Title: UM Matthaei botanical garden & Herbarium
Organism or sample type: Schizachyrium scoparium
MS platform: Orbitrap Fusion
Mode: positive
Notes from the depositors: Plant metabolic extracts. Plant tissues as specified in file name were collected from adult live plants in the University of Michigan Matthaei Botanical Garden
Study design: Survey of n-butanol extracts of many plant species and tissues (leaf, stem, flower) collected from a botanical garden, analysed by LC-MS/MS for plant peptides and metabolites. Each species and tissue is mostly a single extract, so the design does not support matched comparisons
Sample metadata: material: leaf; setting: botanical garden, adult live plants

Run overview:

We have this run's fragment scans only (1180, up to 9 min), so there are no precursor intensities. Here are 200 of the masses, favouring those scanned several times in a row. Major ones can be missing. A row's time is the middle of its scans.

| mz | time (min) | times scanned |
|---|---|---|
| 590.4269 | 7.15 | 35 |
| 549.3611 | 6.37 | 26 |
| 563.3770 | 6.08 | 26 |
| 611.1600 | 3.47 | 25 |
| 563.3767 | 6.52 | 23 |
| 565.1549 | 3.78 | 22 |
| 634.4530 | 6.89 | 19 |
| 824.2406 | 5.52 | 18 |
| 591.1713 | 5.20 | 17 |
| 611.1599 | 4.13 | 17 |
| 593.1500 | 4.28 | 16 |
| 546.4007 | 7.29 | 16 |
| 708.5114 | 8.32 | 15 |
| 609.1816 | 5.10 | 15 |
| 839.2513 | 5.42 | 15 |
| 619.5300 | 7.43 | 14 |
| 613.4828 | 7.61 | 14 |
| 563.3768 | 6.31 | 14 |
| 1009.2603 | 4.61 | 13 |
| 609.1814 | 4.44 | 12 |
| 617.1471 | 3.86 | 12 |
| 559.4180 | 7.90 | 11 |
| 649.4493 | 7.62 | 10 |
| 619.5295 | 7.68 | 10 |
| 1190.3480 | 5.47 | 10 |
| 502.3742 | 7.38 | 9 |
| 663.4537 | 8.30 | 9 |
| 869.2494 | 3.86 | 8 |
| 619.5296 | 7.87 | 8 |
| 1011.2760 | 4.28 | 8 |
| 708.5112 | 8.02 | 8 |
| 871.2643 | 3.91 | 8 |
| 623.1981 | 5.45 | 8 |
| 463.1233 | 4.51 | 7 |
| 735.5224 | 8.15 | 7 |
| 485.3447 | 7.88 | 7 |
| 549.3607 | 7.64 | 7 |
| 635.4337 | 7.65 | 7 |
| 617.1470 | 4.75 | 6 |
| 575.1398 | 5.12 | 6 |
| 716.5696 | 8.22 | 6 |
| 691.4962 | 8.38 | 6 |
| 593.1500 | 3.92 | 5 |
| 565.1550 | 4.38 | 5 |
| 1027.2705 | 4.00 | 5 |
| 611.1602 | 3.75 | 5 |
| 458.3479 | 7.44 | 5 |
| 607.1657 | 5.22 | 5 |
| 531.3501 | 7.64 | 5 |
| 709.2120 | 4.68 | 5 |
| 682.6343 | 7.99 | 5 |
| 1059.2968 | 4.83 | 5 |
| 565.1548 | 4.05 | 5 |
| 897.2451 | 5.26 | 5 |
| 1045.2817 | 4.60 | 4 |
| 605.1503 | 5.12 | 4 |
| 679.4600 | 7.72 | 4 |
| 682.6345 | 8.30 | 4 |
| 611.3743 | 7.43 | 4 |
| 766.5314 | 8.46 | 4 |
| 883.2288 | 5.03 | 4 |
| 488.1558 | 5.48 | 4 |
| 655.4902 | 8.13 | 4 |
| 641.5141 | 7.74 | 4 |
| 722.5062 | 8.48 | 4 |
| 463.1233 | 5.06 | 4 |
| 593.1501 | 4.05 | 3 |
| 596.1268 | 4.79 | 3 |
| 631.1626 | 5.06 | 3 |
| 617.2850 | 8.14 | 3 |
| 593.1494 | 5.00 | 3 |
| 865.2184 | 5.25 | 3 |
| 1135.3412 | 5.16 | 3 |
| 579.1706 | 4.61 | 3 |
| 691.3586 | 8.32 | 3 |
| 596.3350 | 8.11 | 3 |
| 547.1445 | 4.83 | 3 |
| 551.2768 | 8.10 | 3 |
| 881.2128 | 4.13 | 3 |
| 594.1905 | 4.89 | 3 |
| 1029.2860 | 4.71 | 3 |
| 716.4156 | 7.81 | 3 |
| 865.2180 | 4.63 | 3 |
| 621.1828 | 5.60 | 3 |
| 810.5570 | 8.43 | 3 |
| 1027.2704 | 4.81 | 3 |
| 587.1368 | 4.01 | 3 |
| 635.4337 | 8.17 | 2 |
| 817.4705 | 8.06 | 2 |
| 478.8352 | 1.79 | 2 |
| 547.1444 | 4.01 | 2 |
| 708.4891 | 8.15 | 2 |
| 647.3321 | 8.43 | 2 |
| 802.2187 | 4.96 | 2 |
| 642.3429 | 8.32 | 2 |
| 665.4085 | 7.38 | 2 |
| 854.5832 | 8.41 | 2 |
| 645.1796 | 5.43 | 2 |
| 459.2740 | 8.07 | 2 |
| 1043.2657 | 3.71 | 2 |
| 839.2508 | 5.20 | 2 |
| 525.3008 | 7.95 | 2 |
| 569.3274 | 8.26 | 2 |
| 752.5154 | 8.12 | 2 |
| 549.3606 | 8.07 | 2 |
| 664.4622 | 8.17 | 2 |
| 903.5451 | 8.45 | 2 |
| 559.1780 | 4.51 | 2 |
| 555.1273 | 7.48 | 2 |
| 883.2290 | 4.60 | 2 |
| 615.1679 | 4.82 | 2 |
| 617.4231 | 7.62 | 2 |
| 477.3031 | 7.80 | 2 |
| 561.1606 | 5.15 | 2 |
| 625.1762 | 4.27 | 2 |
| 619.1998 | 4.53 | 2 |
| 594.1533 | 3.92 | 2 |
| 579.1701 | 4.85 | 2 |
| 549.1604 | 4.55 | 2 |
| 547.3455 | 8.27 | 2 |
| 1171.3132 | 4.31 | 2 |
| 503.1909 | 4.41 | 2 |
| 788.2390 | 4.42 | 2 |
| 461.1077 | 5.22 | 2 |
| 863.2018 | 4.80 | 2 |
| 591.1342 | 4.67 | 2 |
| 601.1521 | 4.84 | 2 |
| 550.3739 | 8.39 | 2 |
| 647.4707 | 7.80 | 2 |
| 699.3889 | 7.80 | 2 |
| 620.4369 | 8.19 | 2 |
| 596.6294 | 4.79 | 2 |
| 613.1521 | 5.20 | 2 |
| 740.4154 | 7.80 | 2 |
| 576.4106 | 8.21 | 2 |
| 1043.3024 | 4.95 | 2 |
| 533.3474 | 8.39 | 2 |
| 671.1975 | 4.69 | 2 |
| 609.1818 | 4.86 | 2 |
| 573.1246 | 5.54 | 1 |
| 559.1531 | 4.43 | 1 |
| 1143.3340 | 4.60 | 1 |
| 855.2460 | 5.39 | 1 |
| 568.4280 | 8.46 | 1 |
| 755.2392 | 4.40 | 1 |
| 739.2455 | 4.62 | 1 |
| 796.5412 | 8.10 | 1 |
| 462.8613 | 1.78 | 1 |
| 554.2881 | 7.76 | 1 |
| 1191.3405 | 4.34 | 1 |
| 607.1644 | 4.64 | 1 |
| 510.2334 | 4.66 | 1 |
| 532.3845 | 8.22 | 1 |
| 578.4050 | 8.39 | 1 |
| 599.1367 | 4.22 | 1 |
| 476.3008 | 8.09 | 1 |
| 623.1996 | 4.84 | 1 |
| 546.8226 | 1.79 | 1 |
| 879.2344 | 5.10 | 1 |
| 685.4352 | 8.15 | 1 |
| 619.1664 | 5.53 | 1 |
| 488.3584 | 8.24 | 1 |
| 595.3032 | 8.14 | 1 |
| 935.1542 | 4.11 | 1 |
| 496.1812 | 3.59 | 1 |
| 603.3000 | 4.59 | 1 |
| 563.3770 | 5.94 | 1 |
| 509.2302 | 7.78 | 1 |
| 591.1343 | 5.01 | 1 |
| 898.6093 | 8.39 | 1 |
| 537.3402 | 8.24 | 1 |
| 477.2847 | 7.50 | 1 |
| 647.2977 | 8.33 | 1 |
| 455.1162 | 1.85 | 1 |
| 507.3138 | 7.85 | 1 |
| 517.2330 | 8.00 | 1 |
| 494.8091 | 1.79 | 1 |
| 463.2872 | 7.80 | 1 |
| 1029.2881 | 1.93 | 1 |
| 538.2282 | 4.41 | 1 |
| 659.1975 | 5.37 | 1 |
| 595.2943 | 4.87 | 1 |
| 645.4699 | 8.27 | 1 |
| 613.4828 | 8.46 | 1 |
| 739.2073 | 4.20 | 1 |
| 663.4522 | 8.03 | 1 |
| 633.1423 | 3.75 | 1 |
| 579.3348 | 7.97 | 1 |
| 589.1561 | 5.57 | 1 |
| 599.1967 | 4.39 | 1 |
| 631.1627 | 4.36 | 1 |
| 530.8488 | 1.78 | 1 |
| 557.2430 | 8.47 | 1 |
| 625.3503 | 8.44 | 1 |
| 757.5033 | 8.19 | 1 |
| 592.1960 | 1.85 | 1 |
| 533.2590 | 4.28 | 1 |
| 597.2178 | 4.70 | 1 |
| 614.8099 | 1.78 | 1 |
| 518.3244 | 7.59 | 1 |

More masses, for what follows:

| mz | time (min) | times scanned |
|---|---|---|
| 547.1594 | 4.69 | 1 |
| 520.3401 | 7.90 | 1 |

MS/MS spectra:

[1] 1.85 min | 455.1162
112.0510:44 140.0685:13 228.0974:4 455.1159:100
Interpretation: [M+Na]+ of C18H24O12; a weak lead is Asperulosidic acid, CC(=O)OCC1=CC(O)C2C(C(=O)O)=COC(OC3OC(CO)C(O)C(O)C3O)C12 or something close to it. Class: Prenol lipids. This scan alone may not settle the call.
Ranked candidates for C18H24O12 [M+Na]+:
Asperulosidic acid, CC(=O)OCC1=CC(O)C2C(C(=O)O)=COC(OC3OC(CO)C(O)C(O)C3O)C12, p=0.15
6-O-Acetylscandoside, CC(=O)OC1C=C(CO)C2C(OC3OC(CO)C(O)C(O)C3O)OC=C(C(=O)O)C12, p=0.09
CC(=O)OCC1=CC(O)C2C(C(=O)O)=COC(OC3C(CO)OC(O)C(O)C3O)C12, p=0.05
not listed, p=0.71

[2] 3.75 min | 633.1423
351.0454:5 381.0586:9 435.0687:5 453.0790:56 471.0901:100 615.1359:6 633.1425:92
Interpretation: [M+Na]+ of C27H30O16; a weak lead is Lutonarin, O=c1cc(-c2ccc(O)c(O)c2)oc2cc(OC3OC(CO)C(O)C(O)C3O)c(C3OC(CO)C(O)C(O)C3O)c(O)c12 or something close to it. Class: Flavonoids.
Ranked candidates for C27H30O16 [M+Na]+:
Lutonarin, O=c1cc(-c2ccc(O)c(O)c2)oc2cc(OC3OC(CO)C(O)C(O)C3O)c(C3OC(CO)C(O)C(O)C3O)c(O)c12, p=0.20
Meloside L, O=c1cc(-c2ccc(O)c(O)c2)oc2cc(O)c(C3OC(CO)C(O)C(O)C3OC3OC(CO)C(O)C(O)C3O)c(O)c12, p=0.06
2''-O-Galactopyranosylorientin, O=c1cc(-c2ccc(O)c(O)c2)oc2c(C3OC(CO)C(O)C(O)C3OC3OC(CO)C(O)C(O)C3O)c(O)cc(O)c12, p=0.04
not listed, p=0.70
Peak formulas, by exact mass:
381.0586 C18H14NaO8+
435.0687 C21H16NaO9+
453.0790 C21H18NaO10+
471.0901 C21H20NaO11+
615.1359 C27H28NaO15+ (loss of H2O)
633.1425 C27H30NaO16+ precursor

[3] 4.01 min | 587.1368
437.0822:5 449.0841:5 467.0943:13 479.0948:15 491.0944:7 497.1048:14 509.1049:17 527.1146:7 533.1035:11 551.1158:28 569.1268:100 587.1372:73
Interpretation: Level 3: C26H28O14 | [M+Na]+ | Schaftoside or isomer | O=c1cc(-c2ccc(O)cc2)oc2c(C3OCC(O)C(O)C3O)c(O)c(C3OC(CO)C(O)C(O)C3O)c(O)c12 The spectrum does not separate it from Isoschaftoside (O=c1cc(-c2ccc(O)cc2)oc2c(C3OC(CO)C(O)C(O)C3O)c(O)c(C3OCC(O)C(O)C3O)c(O)c12).
Peak formulas, by exact mass:
449.0841 C22H18NaO9+
467.0943 C22H20NaO10+
479.0948 C23H20NaO10+
497.1048 C23H22NaO11+ (loss of C3H6O3)
509.1049 C24H22NaO11+ (loss of C2H6O3)
527.1146 C24H24NaO12+ (loss of C2H4O2)
569.1268 C26H26NaO13+ (loss of H2O)
587.1372 C26H28NaO14+ precursor

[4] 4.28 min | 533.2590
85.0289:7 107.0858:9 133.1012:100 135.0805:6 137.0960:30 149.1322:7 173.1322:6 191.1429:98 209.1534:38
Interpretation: [M+H]+ of C25H40O12; a weak lead is CC1=CC(=O)CC(C)(C)C1C=CC(C)OC1OC(CO)C(O)C(O)C1OC1OC(CO)C(O)C(O)C1O or something close to it.
Ranked candidates for C25H40O12 [M+H]+:
CC1=CC(=O)CC(C)(C)C1C=CC(C)OC1OC(CO)C(O)C(O)C1OC1OC(CO)C(O)C(O)C1O, p=0.12
CC1=CC(=O)CC(C)(C)C1C=CC(C)OC1OC(COC2OC(CO)C(O)C(O)C2O)C(O)C(O)C1O, p=0.11
not listed, p=0.77
Peak formulas, by exact mass:
85.0289 C4H5O2+
107.0858 C8H11+
133.1012 C10H13+
135.0805 C9H11O+
137.0960 C9H13O+
149.1322 C11H17+
173.1322 C13H17+
191.1429 C13H19O+
209.1534 C13H21O2+

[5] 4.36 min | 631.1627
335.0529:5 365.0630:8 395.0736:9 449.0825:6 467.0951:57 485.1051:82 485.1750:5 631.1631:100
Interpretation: [M+Na]+ of C28H32O15; a weak lead is COc1cc(-c2cc(=O)c3c(O)c(C4OC(CO)C(O)C(O)C4OC4OC(C)C(O)C(O)C4O)c(O)cc3o2)ccc1O or something close to it. Class: Flavonoids.
Ranked candidates for C28H32O15 [M+Na]+:
COc1cc(-c2cc(=O)c3c(O)c(C4OC(CO)C(O)C(O)C4OC4OC(C)C(O)C(O)C4O)c(O)cc3o2)ccc1O, p=0.10
not listed, p=0.90
Peak formulas, by exact mass:
335.0529 C17H12NaO6+
365.0630 C18H14NaO7+
395.0736 C19H16NaO8+
449.0825 C22H18NaO9+
467.0951 C22H20NaO10+
485.1051 C22H22NaO11+
631.1631 C28H32NaO15+ precursor

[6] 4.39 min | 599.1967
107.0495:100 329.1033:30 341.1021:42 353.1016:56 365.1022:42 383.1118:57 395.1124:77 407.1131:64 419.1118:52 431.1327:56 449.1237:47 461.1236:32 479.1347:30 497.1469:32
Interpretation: [M+H]+ of C27H34O15; best candidate, uncertain: Phloretin + C-Hex, C-Hex, O=C(CCc1ccc(O)cc1)c1c(O)c(C2OC(CO)C(O)C(O)C2O)c(O)c(C2OC(CO)C(O)C(O)C2O)c1O. Class: Linear 1,3-diarylpropanoids.
Ranked candidates for C27H34O15 [M+H]+:
Phloretin + C-Hex, C-Hex, O=C(CCc1ccc(O)cc1)c1c(O)c(C2OC(CO)C(O)C(O)C2O)c(O)c(C2OC(CO)C(O)C(O)C2O)c1O, p=0.52
O=C(CCc1cc(C2OC(CO)C(O)C(O)C2O)c(O)c(C2OC(CO)C(O)C(O)C2O)c1)c1c(O)cc(O)cc1O, p=0.03
not listed, p=0.45
Peak formulas, by exact mass:
107.0495 C7H7O+
329.1033 C18H17O6+
341.1021 C19H17O6+
419.1118 C24H19O7+
431.1327 C22H23O9+
449.1237 C25H21O8+
479.1347 C26H23O9+
497.1469 C26H25O10+

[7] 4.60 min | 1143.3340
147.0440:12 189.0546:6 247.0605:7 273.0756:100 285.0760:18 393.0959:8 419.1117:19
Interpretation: [2M+Na]+ of C24H32O15; a weak lead is COc1cc(C=CC(=O)OC2C(O)C(CO)OC2(CO)OC2OC(COC(C)=O)C(O)C(O)C2O)ccc1O or something close to it. Class: Cinnamic acids and derivatives. Another ion of the same compound would help confirm this.
Peak formulas, by exact mass:
147.0440 C9H7O2+
189.0546 C11H9O3+
247.0605 C13H11O5+
273.0756 C15H13O5+
285.0760 C16H13O5+

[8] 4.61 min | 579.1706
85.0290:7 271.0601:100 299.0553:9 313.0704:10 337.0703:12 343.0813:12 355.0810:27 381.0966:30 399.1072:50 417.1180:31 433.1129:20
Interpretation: [M+H]+ of C27H30O14; a weak lead is Rhoifolin, CC1OC(OC2C(Oc3cc(O)c4c(=O)cc(-c5ccc(O)cc5)oc4c3)OC(CO)C(O)C2O)C(O)C(O)C1O or something close to it.
Peak formulas, by exact mass:
85.0290 C4H5O2+
271.0601 C15H11O5+
299.0553 C16H11O6+
313.0704 C17H13O6+
337.0703 C19H13O6+
343.0813 C18H15O7+
355.0810 C19H15O7+
381.0966 C21H17O7+
399.1072 C21H19O8+
417.1180 C21H21O9+
433.1129 C21H21O10+

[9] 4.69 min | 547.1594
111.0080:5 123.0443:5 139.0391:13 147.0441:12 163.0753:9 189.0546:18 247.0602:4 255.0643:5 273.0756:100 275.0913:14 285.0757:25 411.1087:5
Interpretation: [M+H]+ of C30H26O10; a weak lead is Oc1cc(O)c2c(c1)OC(c1ccc(O)c(O)c1)CC2c1c(O)cc(O)c2c1OC(c1ccc(O)c(O)c1)CC2 or something close to it.
Ranked candidates for C30H26O10 [M+H]+:
Oc1cc(O)c2c(c1)OC(c1ccc(O)c(O)c1)CC2c1c(O)cc(O)c2c1OC(c1ccc(O)c(O)c1)CC2, p=0.35
not listed, p=0.65
Peak formulas, by exact mass:
111.0080 C5H3O3+
123.0443 C7H7O2+
139.0391 C7H7O3+
147.0441 C9H7O2+
163.0753 C10H11O2+
189.0546 C11H9O3+
247.0602 C13H11O5+
255.0643 C15H11O4+
273.0756 C15H13O5+
275.0913 C15H15O5+
285.0757 C16H13O5+
411.1087 C22H19O8+

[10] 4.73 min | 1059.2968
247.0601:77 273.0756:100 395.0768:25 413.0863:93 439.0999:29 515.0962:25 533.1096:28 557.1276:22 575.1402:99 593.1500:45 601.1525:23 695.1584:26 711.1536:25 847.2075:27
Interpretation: [M+H]+ of C49H54O26; a weak lead is O=C(C=Cc1ccc(O)cc1)C1=C(O)C2=C(OC(C(O)C(O)C(O)CO)C2C2=C(O)C(=C(O)C=Cc3ccc(O)cc3)C(=O)C(O)(C3OC(CO)C(O)C(O)C3O)C2=O)C(O)(C2OC(CO)C(O)C(CO)C2O)C1=O or something close to it.
Ranked candidates for C49H54O26 [M+H]+:
O=C(C=Cc1ccc(O)cc1)C1=C(O)C2=C(OC(C(O)C(O)C(O)CO)C2C2=C(O)C(=C(O)C=Cc3ccc(O)cc3)C(=O)C(O)(C3OC(CO)C(O)C(O)C3O)C2=O)C(O)(C2OC(CO)C(O)C(CO)C2O)C1=O, p=0.36
not listed, p=0.64
Peak formulas, by exact mass:
247.0601 C13H11O5+
273.0756 C15H13O5+
395.0768 C21H15O8+
413.0863 C21H17O9+
515.0962 C28H19O10+
593.1500 C27H29O15+
695.1584 C34H31O16+
711.1536 C34H31O17+
847.2075 C42H39O19+

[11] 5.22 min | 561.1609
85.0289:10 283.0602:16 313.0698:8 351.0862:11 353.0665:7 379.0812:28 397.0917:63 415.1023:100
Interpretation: [M+H]+ of C27H28O13; probably cassiaoccidentalin A, CC1OC(c2c(O)cc3oc(-c4ccc(O)cc4)cc(=O)c3c2O)C(OC2OC(C)C(O)C(O)C2O)C(=O)C1O or a near isomer. Class: Flavonoids.
Ranked candidates for C27H28O13 [M+H]+:
cassiaoccidentalin A, CC1OC(c2c(O)cc3oc(-c4ccc(O)cc4)cc(=O)c3c2O)C(OC2OC(C)C(O)C(O)C2O)C(=O)C1O, p=0.16
CC1OC(c2c(O)cc(O)c3c(=O)cc(-c4ccc(O)cc4)oc23)C(OC2OC(C)C(O)C(O)C2O)C(=O)C1O, p=0.04
not listed, p=0.80
Peak formulas, by exact mass:
85.0289 C4H5O2+
283.0602 C16H11O5+
313.0698 C17H13O6+
351.0862 C20H15O6+
353.0665 C19H13O7+
379.0812 C21H15O7+
397.0917 C21H17O8+
415.1023 C21H19O9+

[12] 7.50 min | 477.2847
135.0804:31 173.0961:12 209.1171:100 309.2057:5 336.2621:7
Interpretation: Likely CCCCOCCOCC(O)COc1ccc(C(C)(C)c2ccc(OCC(O)CO)cc2)cc1 (C27H40O7, [M+H]+). Class: Benzene and substituted derivatives.
Ranked candidates for C27H40O7 [M+H]+:
CCCCOCCOCC(O)COc1ccc(C(C)(C)c2ccc(OCC(O)CO)cc2)cc1, p=0.72
not listed, p=0.28
Peak formulas, by exact mass:
135.0804 C9H11O+
173.0961 C12H13O+
209.1171 C12H17O3+ from *C(C)(C)c1ccc(OCC(O)CO)cc1
309.2057 C18H29O4+

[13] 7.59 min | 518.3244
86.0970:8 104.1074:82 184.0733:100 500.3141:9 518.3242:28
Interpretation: Lipid: LPC 18:3 (C26H48NO7P, [M+H]+).
Peak formulas, by exact mass:
86.0970 C5H12N+
104.1074 C5H14NO+
184.0733 C5H15NO4P+
500.3141 C26H47NO6P+ (loss of H2O)
518.3242 C26H49NO7P+ precursor

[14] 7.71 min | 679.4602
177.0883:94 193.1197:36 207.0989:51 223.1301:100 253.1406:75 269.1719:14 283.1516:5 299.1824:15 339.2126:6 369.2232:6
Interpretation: Likely PPG (11), CC(O)COC(C)COC(C)COC(C)COC(C)COC(C)COC(C)COC(C)COC(C)COC(C)COC(C)CO (C33H68O12, [M+Na]+). Class: Organooxygen compounds. Another ion of the same compound would help confirm this.
Peak formulas, by exact mass:
269.1719 C13H26NaO4+
299.1824 C14H28NaO5+

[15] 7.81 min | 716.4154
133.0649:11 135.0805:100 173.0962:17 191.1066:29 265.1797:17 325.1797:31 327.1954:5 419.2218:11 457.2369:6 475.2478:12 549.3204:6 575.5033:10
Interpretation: [M+NH4]+ of C43H54O8; a weak lead is CCCCOCC(O)COc1ccc(C(C)(C)c2ccc(OCC(O)COc3ccc(C(C)(C)c4ccc(OCC5CO5)cc4)cc3)cc2)cc1 or something close to it. Class: Benzene and substituted derivatives.
Ranked candidates for C43H54O8 [M+NH4]+:
CCCCOCC(O)COc1ccc(C(C)(C)c2ccc(OCC(O)COc3ccc(C(C)(C)c4ccc(OCC5CO5)cc4)cc3)cc2)cc1, p=0.37
CC(C)COCC(O)COc1ccc(C(C)(C)c2ccc(OCC(O)COc3ccc(C(C)(C)c4ccc(OCC5CO5)cc4)cc3)cc2)cc1, p=0.15
not listed, p=0.48
Peak formulas, by exact mass:
133.0649 C9H9O+
135.0805 C9H11O+
173.0962 C12H13O+
191.1066 C12H15O2+
265.1797 C16H25O3+
325.1797 C21H25O3+
327.1954 C21H27O3+
419.2218 C27H31O4+
457.2369 C30H33O4+
475.2478 C30H35O5+
549.3204 C34H45O6+

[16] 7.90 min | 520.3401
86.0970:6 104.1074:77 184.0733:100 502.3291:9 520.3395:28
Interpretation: Level 3: LPC 18:2 | C26H50NO7P | [M+H]+.
Peak formulas, by exact mass:
86.0970 C5H12N+
104.1074 C5H14NO+
184.0733 C5H15NO4P+
502.3291 C26H49NO6P+ (loss of H2O)
520.3395 C26H51NO7P+ precursor

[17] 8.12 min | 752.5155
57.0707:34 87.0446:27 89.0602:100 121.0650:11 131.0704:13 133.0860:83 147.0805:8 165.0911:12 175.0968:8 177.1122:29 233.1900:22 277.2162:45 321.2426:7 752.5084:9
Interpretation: Likely CC(C)(C)CC(C)(C)c1ccc(OCCOCCOCCOCCOCCOCCOCCOCCOCCOCCOCCOCCO)cc1 (C38H70O13, [M+NH4]+).
Ranked candidates for C38H70O13 [M+NH4]+:
CC(C)(C)CC(C)(C)c1ccc(OCCOCCOCCOCCOCCOCCOCCOCCOCCOCCOCCOCCO)cc1, p=0.74
CCCCCCCCc1ccc(OCCOCCOCCOCCOCCOCCOCCOCCOCCOCCOCCOCCO)cc1, p=0.04
not listed, p=0.22
Peak formulas, by exact mass:
57.0707 C4H9+ from *C(C)(C)C
87.0446 C4H7O2+
89.0602 C4H9O2+ from *CCOCCO
121.0650 C8H9O+
131.0704 C6H11O3+
133.0860 C6H13O3+ from *CCOCCOCCO
147.0805 C10H11O+
165.0911 C10H13O2+
175.0968 C8H15O4+
177.1122 C8H17O4+ from *CCOCCOCCOCCO
233.1900 C16H25O+ from *CCOc1ccc(C(C)(C)CC(C)(C)C)cc1
277.2162 C18H29O2+ from *CCOCCOc1ccc(C(C)(C)CC(C)(C)C)cc1
321.2426 C20H33O3+ from *CCOCCOCCOc1ccc(C(C)(C)CC(C)(C)C)cc1
752.5084 C38H74NO13+ precursor

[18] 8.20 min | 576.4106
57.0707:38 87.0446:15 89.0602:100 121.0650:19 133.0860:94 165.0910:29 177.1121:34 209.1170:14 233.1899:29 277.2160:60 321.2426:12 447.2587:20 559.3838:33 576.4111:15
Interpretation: [M+NH4]+ of C30H54O9; best candidate, uncertain: Anapoe-X-114, CC(C)(C)CC(C)(C)c1ccc(OCCOCCOCCOCCOCCOCCOCCOCCO)cc1.
Ranked candidates for C30H54O9 [M+NH4]+:
Anapoe-X-114, CC(C)(C)CC(C)(C)c1ccc(OCCOCCOCCOCCOCCOCCOCCOCCO)cc1, p=0.54
CCCCCCCCc1ccc(OCCOCCOCCOCCOCCOCCOCCOCCO)cc1, p=0.11
not listed, p=0.35
Peak formulas, by exact mass:
57.0707 C4H9+
87.0446 C4H7O2+
89.0602 C4H9O2+
121.0650 C8H9O+
133.0860 C6H13O3+
165.0910 C10H13O2+
177.1121 C8H17O4+
209.1170 C12H17O3+
233.1899 C16H25O+
277.2160 C18H29O2+
447.2587 C22H39O9+
559.3838 C30H55O9+ (loss of NH3)
576.4111 C30H58NO9+ precursor

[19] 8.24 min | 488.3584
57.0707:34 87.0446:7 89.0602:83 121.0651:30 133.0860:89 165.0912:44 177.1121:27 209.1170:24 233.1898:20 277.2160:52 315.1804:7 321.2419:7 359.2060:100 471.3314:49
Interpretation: Likely CC(C)(C)CC(C)(C)c1ccc(OCCOCCOCCOCCOCCOCCO)cc1 (C26H46O7, [M+NH4]+).
Ranked candidates for C26H46O7 [M+NH4]+:
CC(C)(C)CC(C)(C)c1ccc(OCCOCCOCCOCCOCCOCCO)cc1, p=0.78
not listed, p=0.22
Peak formulas, by exact mass:
57.0707 C4H9+ from *C(C)(C)C
87.0446 C4H7O2+
121.0651 C8H9O+
165.0912 C10H13O2+
209.1170 C12H17O3+
233.1898 C16H25O+ from *CCOc1ccc(C(C)(C)CC(C)(C)C)cc1
315.1804 C16H27O6+
359.2060 C18H31O7+ from *c1ccc(OCCOCCOCCOCCOCCOCCO)cc1
471.3314 C26H47O7+ (loss of NH3)

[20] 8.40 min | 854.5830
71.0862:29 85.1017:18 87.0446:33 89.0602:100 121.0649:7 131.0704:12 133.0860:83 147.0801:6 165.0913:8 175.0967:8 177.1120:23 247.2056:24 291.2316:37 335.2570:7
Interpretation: [M+NH4]+ of C43H80O15; a weak lead is CCCCCCCCCc1ccc(OCCOCCOCCOCCOCCOCCOCCOCCOCCOCCOCCOCCOCCOCCO)cc1 or something close to it.
Ranked candidates for C43H80O15 [M+NH4]+:
CCCCCCCCCc1ccc(OCCOCCOCCOCCOCCOCCOCCOCCOCCOCCOCCOCCOCCOCCO)cc1, p=0.33
CCC(C)CCC(CC)c1ccc(OCCOCCOCCOCCOCCOCCOCCOCCOCCOCCOCCOCCOCCOCCO)cc1, p=0.06
CCCCCCC(C)(C)c1ccc(OCCOCCOCCOCCOCCOCCOCCOCCOCCOCCOCCOCCOCCOCCO)cc1, p=0.04
not listed, p=0.57
Peak formulas, by exact mass:
71.0862 C5H11+
85.1017 C6H13+
87.0446 C4H7O2+
89.0602 C4H9O2+
121.0649 C8H9O+
131.0704 C6H11O3+
133.0860 C6H13O3+
147.0801 C10H11O+
165.0913 C10H13O2+
175.0967 C8H15O4+
177.1120 C8H17O4+
247.2056 C17H27O+
291.2316 C19H31O2+
335.2570 C21H35O3+

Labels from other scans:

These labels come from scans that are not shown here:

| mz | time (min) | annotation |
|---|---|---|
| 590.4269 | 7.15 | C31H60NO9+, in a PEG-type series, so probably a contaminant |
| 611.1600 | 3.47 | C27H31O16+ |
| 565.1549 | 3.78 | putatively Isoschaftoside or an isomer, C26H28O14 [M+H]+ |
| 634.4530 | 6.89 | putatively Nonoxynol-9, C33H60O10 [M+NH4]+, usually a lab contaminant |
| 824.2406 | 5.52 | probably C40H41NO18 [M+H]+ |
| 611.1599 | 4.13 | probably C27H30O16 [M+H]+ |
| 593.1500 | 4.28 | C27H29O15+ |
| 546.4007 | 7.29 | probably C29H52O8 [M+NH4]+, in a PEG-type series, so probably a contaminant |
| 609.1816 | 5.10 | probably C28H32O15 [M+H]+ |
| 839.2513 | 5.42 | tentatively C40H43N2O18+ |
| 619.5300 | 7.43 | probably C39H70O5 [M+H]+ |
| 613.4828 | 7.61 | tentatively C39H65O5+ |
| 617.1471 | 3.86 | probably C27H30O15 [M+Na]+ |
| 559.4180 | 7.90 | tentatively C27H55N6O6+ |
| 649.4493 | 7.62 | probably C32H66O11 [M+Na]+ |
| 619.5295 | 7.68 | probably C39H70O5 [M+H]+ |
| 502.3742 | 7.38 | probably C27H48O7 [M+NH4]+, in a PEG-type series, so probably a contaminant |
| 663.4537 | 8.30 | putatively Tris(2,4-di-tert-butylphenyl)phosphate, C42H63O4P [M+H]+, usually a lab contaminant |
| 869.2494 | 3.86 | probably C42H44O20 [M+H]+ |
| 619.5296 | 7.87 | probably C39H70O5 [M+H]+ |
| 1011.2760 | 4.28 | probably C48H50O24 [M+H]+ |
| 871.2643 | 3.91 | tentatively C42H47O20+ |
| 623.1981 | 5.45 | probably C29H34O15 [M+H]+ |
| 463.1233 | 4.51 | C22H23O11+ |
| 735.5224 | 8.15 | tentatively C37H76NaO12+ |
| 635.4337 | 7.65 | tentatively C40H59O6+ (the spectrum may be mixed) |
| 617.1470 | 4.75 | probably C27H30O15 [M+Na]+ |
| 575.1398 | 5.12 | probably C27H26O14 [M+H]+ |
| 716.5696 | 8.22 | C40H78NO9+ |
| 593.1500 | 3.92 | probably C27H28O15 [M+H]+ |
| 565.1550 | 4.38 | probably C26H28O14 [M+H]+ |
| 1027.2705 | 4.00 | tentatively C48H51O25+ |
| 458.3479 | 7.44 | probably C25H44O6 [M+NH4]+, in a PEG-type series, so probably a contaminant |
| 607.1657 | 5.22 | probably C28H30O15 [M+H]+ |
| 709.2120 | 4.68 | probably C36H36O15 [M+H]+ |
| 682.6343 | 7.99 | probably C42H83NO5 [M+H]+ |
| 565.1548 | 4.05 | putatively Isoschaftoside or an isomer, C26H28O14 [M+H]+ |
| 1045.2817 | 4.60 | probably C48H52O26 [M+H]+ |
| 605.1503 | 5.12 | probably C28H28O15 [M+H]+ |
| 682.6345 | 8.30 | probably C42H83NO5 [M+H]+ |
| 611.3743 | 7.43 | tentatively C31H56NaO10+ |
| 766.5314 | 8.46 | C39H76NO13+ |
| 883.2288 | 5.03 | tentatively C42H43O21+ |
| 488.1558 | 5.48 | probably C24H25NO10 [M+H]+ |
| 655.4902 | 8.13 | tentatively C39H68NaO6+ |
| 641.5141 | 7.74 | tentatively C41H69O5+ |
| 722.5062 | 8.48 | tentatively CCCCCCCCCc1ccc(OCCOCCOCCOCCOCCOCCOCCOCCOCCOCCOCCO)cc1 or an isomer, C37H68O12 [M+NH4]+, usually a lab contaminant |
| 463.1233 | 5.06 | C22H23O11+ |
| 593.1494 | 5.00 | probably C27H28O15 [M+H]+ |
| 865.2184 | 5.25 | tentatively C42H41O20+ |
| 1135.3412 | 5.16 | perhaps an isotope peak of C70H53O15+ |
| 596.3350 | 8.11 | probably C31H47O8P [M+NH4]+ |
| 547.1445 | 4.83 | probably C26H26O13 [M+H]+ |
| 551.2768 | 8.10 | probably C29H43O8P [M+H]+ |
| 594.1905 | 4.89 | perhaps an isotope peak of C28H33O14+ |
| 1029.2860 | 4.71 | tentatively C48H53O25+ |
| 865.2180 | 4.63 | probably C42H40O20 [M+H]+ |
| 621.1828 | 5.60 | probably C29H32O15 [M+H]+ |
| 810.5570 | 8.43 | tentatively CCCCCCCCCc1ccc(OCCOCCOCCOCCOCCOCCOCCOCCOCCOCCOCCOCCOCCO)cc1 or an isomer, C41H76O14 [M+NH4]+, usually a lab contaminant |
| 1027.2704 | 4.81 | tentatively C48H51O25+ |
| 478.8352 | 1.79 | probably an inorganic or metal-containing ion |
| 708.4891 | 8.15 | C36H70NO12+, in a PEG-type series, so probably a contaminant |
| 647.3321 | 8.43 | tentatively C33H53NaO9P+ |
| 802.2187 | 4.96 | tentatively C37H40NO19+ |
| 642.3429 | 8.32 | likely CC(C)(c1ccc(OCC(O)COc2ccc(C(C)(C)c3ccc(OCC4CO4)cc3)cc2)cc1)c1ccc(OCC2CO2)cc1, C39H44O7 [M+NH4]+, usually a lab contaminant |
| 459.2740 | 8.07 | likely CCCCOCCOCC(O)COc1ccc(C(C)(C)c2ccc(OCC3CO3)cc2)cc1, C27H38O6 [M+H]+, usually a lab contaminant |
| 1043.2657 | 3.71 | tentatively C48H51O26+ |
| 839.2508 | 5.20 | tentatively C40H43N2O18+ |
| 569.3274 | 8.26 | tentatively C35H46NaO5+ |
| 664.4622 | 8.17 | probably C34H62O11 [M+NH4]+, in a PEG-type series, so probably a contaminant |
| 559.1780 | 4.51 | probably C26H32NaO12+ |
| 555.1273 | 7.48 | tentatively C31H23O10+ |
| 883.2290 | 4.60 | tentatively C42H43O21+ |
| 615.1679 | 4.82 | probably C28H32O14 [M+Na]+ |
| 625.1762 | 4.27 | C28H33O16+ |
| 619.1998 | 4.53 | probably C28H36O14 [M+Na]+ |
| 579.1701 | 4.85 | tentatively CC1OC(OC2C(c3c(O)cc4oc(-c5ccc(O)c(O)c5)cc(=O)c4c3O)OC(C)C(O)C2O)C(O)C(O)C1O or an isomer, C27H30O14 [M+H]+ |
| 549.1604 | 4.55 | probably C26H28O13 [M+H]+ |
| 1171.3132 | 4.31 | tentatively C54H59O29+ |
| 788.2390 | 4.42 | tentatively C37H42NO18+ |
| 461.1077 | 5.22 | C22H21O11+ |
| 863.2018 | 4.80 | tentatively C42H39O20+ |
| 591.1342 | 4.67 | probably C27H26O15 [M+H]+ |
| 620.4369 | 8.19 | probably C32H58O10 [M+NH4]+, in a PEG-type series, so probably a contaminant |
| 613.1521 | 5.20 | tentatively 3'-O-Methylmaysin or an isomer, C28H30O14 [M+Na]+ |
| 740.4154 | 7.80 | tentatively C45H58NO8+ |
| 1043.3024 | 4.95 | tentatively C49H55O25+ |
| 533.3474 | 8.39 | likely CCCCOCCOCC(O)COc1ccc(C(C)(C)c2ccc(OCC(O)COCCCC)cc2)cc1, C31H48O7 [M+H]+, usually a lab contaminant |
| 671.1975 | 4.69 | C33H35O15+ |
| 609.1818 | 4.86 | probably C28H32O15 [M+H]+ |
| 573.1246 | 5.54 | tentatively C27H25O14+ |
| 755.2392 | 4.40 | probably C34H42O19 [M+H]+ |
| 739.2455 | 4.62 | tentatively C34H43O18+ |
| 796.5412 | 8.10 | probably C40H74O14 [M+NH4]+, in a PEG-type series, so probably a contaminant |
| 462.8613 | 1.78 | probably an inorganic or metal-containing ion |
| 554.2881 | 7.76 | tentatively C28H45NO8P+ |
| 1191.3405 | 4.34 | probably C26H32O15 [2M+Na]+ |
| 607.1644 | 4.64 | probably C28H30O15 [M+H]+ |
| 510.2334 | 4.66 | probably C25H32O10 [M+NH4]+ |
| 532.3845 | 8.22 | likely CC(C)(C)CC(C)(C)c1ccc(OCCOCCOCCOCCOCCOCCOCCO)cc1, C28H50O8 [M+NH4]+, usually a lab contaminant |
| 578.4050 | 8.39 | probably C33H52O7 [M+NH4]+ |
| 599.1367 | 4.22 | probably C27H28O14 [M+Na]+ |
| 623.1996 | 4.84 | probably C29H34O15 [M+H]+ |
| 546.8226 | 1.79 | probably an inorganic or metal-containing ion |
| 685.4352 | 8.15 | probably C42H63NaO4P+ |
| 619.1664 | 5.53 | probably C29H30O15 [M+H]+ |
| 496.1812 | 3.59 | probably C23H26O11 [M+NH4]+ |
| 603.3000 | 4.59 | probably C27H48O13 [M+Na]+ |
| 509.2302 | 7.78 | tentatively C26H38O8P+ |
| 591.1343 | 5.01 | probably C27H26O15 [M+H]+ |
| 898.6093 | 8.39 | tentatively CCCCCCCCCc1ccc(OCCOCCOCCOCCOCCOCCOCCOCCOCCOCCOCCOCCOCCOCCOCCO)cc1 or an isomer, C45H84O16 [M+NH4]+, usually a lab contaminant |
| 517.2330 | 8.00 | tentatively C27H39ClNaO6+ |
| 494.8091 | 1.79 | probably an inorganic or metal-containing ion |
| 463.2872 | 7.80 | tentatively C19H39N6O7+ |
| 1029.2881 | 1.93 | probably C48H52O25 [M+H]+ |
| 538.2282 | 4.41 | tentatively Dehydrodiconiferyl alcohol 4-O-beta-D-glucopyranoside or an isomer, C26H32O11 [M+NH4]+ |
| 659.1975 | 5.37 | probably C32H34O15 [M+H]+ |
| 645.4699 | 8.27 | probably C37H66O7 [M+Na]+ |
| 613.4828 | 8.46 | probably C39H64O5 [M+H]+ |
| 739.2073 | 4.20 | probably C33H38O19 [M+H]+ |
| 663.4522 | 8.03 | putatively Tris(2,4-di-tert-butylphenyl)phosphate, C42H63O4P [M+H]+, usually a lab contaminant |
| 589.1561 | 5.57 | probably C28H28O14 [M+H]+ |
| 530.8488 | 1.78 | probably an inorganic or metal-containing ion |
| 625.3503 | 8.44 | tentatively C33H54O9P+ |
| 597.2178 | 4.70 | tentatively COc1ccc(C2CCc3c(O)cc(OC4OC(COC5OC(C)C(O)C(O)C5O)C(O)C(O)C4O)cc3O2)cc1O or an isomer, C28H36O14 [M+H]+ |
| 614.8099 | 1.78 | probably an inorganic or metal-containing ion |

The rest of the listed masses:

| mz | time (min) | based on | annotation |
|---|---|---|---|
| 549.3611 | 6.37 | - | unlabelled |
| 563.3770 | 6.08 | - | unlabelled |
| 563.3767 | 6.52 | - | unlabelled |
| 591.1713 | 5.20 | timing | probably [M+H]+ of the molecule that gives 613.1521 (tentatively 3'-O-Methylmaysin or an isomer) |
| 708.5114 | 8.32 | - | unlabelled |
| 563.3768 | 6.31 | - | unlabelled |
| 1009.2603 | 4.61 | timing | probably [M+H-2H2O]+ of the molecule that gives 1045.2817 (C48H52O26) |
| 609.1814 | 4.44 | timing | probably [M+H]+ of the molecule that gives 631.1627 (C28H32O15) |
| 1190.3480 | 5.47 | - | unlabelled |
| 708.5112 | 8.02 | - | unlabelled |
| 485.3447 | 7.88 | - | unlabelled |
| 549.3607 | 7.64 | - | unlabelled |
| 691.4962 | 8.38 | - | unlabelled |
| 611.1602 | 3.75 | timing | probably [M+H]+ of the molecule that gives 633.1423 (tentatively Lutonarin or an isomer) |
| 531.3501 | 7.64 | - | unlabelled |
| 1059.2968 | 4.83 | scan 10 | tentatively O=C(C=Cc1ccc(O)cc1)C1=C(O)C2=C(OC(C(O)C(O)C(O)CO)C2C2=C(O)C(=C(O)C=Cc3ccc(O)cc3)C(=O)C(O)(C3OC(CO)C(O)C(O)C3O)C2=O)C(O)(C2OC(CO)C(O)C(CO)C2O)C1=O or an isomer, C49H54O26 [M+H]+ |
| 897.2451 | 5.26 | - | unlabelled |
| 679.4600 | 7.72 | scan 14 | likely PPG (11), C33H68O12 [M+Na]+, usually a lab contaminant |
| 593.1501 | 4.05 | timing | probably [M+H-H2O]+ of the molecule that gives 611.1599 (C27H30O16) |
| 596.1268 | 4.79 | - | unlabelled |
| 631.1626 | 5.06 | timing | probably [M+Na]+ of the molecule that gives 609.1816 (C28H32O15) |
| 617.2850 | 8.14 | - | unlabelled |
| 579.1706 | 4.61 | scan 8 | tentatively Rhoifolin or an isomer, C27H30O14 [M+H]+ |
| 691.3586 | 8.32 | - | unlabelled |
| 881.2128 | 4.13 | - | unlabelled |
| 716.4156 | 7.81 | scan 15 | tentatively CCCCOCC(O)COc1ccc(C(C)(C)c2ccc(OCC(O)COc3ccc(C(C)(C)c4ccc(OCC5CO5)cc4)cc3)cc2)cc1 or an isomer, C43H54O8 [M+NH4]+ |
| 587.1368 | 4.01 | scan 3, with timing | tentatively Schaftoside or an isomer, C26H28O14 [M+Na]+, though it may just be [M+Na]+ of the molecule that gives 565.1548 (putatively Isoschaftoside or an isomer) |
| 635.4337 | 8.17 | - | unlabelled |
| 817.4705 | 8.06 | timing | probably [M+K]+ of the molecule that gives 796.5412 (C40H74O14), in a PEG-type series, so probably a contaminant |
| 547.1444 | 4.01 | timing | probably [M+H-H2O]+ of the molecule that gives 565.1548 (putatively Isoschaftoside or an isomer) |
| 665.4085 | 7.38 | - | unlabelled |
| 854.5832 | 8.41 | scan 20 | tentatively CCCCCCCCCc1ccc(OCCOCCOCCOCCOCCOCCOCCOCCOCCOCCOCCOCCOCCOCCO)cc1 or an isomer, C43H80O15 [M+NH4]+, usually a lab contaminant |
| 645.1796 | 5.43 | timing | probably [M+Na]+ of the molecule that gives 623.1981 (C29H34O15) |
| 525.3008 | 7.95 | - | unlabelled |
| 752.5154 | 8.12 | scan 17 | likely CC(C)(C)CC(C)(C)c1ccc(OCCOCCOCCOCCOCCOCCOCCOCCOCCOCCOCCOCCO)cc1, C38H70O13 [M+NH4]+, usually a lab contaminant |
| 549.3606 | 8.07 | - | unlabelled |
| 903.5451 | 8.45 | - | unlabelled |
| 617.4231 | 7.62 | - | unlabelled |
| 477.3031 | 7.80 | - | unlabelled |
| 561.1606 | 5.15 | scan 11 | likely cassiaoccidentalin A or an isomer, C27H28O13 [M+H]+ |
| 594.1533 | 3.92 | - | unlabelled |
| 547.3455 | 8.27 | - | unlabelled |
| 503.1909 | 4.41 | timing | probably [M+H-H2O]+ of the molecule that gives 538.2282 (C26H32O11) |
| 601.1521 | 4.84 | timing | probably [M+Na]+ of the molecule that gives 579.1701 (C27H30O14) |
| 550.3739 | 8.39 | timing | probably [M+NH4]+ of the molecule that gives 533.3474 (C31H48O7), usually a lab contaminant |
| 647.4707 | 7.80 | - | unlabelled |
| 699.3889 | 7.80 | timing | probably [M+H]+ of the molecule that gives 716.4156 (C43H54O8) |
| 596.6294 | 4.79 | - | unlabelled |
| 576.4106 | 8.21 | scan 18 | tentatively Anapoe-X-114, C30H54O9 [M+NH4]+, usually a lab contaminant |
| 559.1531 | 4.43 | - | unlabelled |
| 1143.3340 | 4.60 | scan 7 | tentatively COc1cc(C=CC(=O)OC2C(O)C(CO)OC2(CO)OC2OC(COC(C)=O)C(O)C(O)C2O)ccc1O or an isomer, C24H32O15 [2M+Na]+ |
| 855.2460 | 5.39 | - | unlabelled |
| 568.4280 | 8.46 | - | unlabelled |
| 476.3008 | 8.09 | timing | probably [M+NH4]+ of the molecule that gives 459.2740 (C27H38O6), usually a lab contaminant |
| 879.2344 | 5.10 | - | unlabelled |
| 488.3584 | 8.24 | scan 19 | likely CC(C)(C)CC(C)(C)c1ccc(OCCOCCOCCOCCOCCOCCO)cc1, C26H46O7 [M+NH4]+, usually a lab contaminant |
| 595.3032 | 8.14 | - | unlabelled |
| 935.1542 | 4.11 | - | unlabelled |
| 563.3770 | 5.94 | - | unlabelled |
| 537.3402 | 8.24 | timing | probably [M+Na]+ of the molecule that gives 532.3845 (C28H50O8), usually a lab contaminant |
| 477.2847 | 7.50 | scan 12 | likely CCCCOCCOCC(O)COc1ccc(C(C)(C)c2ccc(OCC(O)CO)cc2)cc1, C27H40O7 [M+H]+, usually a lab contaminant |
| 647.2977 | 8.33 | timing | probably [M+Na]+ of the molecule that gives 642.3429 (C39H44O7), usually a lab contaminant |
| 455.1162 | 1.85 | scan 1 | tentatively Asperulosidic acid or an isomer, C18H24O12 [M+Na]+ |
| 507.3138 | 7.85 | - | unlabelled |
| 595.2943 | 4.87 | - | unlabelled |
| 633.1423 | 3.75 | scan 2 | tentatively Lutonarin or an isomer, C27H30O16 [M+Na]+ |
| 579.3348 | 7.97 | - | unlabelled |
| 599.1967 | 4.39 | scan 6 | tentatively Phloretin + C-Hex, C-Hex, C27H34O15 [M+H]+ |
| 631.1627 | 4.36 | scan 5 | tentatively COc1cc(-c2cc(=O)c3c(O)c(C4OC(CO)C(O)C(O)C4OC4OC(C)C(O)C(O)C4O)c(O)cc3o2)ccc1O or an isomer, C28H32O15 [M+Na]+ |
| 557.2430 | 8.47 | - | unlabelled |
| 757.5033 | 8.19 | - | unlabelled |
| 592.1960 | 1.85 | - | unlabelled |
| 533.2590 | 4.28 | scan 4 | tentatively CC1=CC(=O)CC(C)(C)C1C=CC(C)OC1OC(CO)C(O)C(O)C1OC1OC(CO)C(O)C(O)C1O or an isomer, C25H40O12 [M+H]+ |
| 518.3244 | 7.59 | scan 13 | LPC 18:3, C26H48NO7P [M+H]+ |
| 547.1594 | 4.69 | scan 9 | tentatively Oc1cc(O)c2c(c1)OC(c1ccc(O)c(O)c1)CC2c1c(O)cc(O)c2c1OC(c1ccc(O)c(O)c1)CC2 or an isomer, C30H26O10 [M+H]+ |
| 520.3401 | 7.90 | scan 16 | LPC 18:2, C26H50NO7P [M+H]+ |

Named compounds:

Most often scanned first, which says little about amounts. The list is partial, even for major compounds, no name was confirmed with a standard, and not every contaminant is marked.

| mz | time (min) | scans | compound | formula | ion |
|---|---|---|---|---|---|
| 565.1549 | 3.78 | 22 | putatively Isoschaftoside or an isomer | C26H28O14 | [M+H]+ |
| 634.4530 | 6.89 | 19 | putatively Nonoxynol-9, usually a lab contaminant | C33H60O10 | [M+NH4]+ |
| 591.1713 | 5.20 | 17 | tentatively 3'-O-Methylmaysin or an isomer | C28H30O14 | probably [M+H]+ |
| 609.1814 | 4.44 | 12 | tentatively COc1cc(-c2cc(=O)c3c(O)c(C4OC(CO)C(O)C(O)C4OC4OC(C)C(O)C(O)C4O)c(O)cc3o2)ccc1O or an isomer | C28H32O15 | probably [M+H]+ |
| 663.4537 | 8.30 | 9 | putatively Tris(2,4-di-tert-butylphenyl)phosphate, usually a lab contaminant | C42H63O4P | [M+H]+ |
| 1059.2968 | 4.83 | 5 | tentatively O=C(C=Cc1ccc(O)cc1)C1=C(O)C2=C(OC(C(O)C(O)C(O)CO)C2C2=C(O)C(=C(O)C=Cc3ccc(O)cc3)C(=O)C(O)(C3OC(CO)C(O)C(O)C3O)C2=O)C(O)(C2OC(CO)C(O)C(CO)C2O)C1=O or an isomer | C49H54O26 | [M+H]+ |
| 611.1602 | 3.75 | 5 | tentatively Lutonarin or an isomer | C27H30O16 | probably [M+H]+ |
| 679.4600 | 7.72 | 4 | likely PPG (11), usually a lab contaminant | C33H68O12 | [M+Na]+ |
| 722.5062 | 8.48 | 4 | tentatively CCCCCCCCCc1ccc(OCCOCCOCCOCCOCCOCCOCCOCCOCCOCCOCCO)cc1 or an isomer, usually a lab contaminant | C37H68O12 | [M+NH4]+ |
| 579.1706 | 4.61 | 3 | tentatively Rhoifolin or an isomer | C27H30O14 | [M+H]+ |
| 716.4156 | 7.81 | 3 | tentatively CCCCOCC(O)COc1ccc(C(C)(C)c2ccc(OCC(O)COc3ccc(C(C)(C)c4ccc(OCC5CO5)cc4)cc3)cc2)cc1 or an isomer | C43H54O8 | [M+NH4]+ |
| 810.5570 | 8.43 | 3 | tentatively CCCCCCCCCc1ccc(OCCOCCOCCOCCOCCOCCOCCOCCOCCOCCOCCOCCOCCO)cc1 or an isomer, usually a lab contaminant | C41H76O14 | [M+NH4]+ |
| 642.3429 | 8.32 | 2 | likely CC(C)(c1ccc(OCC(O)COc2ccc(C(C)(C)c3ccc(OCC4CO4)cc3)cc2)cc1)c1ccc(OCC2CO2)cc1, usually a lab contaminant | C39H44O7 | [M+NH4]+ |
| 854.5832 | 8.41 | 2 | tentatively CCCCCCCCCc1ccc(OCCOCCOCCOCCOCCOCCOCCOCCOCCOCCOCCOCCOCCOCCO)cc1 or an isomer, usually a lab contaminant | C43H80O15 | [M+NH4]+ |
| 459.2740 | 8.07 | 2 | likely CCCCOCCOCC(O)COc1ccc(C(C)(C)c2ccc(OCC3CO3)cc2)cc1, usually a lab contaminant | C27H38O6 | [M+H]+ |
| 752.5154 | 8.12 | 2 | likely CC(C)(C)CC(C)(C)c1ccc(OCCOCCOCCOCCOCCOCCOCCOCCOCCOCCOCCOCCO)cc1, usually a lab contaminant | C38H70O13 | [M+NH4]+ |
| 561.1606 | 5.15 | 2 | likely cassiaoccidentalin A or an isomer | C27H28O13 | [M+H]+ |
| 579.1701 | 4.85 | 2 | tentatively CC1OC(OC2C(c3c(O)cc4oc(-c5ccc(O)c(O)c5)cc(=O)c4c3O)OC(C)C(O)C2O)C(O)C(O)C1O or an isomer | C27H30O14 | [M+H]+ |
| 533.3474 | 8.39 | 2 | likely CCCCOCCOCC(O)COc1ccc(C(C)(C)c2ccc(OCC(O)COCCCC)cc2)cc1, usually a lab contaminant | C31H48O7 | [M+H]+ |
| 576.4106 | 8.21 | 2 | tentatively Anapoe-X-114, usually a lab contaminant | C30H54O9 | [M+NH4]+ |
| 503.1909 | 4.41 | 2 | tentatively Dehydrodiconiferyl alcohol 4-O-beta-D-glucopyranoside or an isomer | C26H32O11 | probably [M+H-H2O]+ |
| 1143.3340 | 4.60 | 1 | tentatively COc1cc(C=CC(=O)OC2C(O)C(CO)OC2(CO)OC2OC(COC(C)=O)C(O)C(O)C2O)ccc1O or an isomer | C24H32O15 | [2M+Na]+ |
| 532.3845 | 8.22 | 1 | likely CC(C)(C)CC(C)(C)c1ccc(OCCOCCOCCOCCOCCOCCOCCO)cc1, usually a lab contaminant | C28H50O8 | [M+NH4]+ |
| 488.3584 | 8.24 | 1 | likely CC(C)(C)CC(C)(C)c1ccc(OCCOCCOCCOCCOCCOCCO)cc1, usually a lab contaminant | C26H46O7 | [M+NH4]+ |
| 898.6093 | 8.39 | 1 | tentatively CCCCCCCCCc1ccc(OCCOCCOCCOCCOCCOCCOCCOCCOCCOCCOCCOCCOCCOCCOCCO)cc1 or an isomer, usually a lab contaminant | C45H84O16 | [M+NH4]+ |
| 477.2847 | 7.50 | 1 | likely CCCCOCCOCC(O)COc1ccc(C(C)(C)c2ccc(OCC(O)CO)cc2)cc1, usually a lab contaminant | C27H40O7 | [M+H]+ |
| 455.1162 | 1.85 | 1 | tentatively Asperulosidic acid or an isomer | C18H24O12 | [M+Na]+ |
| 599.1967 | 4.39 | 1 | tentatively Phloretin + C-Hex, C-Hex | C27H34O15 | [M+H]+ |
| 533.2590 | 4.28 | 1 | tentatively CC1=CC(=O)CC(C)(C)C1C=CC(C)OC1OC(CO)C(O)C(O)C1OC1OC(CO)C(O)C(O)C1O or an isomer | C25H40O12 | [M+H]+ |
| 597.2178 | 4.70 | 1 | tentatively COc1ccc(C2CCc3c(O)cc(OC4OC(COC5OC(C)C(O)C(O)C5O)C(O)C(O)C4O)cc3O2)cc1O or an isomer | C28H36O14 | [M+H]+ |
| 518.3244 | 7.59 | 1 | LPC 18:3 | C26H48NO7P | [M+H]+ |
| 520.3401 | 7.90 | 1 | LPC 18:2 | C26H50NO7P | [M+H]+ |
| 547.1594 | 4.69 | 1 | tentatively Oc1cc(O)c2c(c1)OC(c1ccc(O)c(O)c1)CC2c1c(O)cc(O)c2c1OC(c1ccc(O)c(O)c1)CC2 or an isomer | C30H26O10 | [M+H]+ |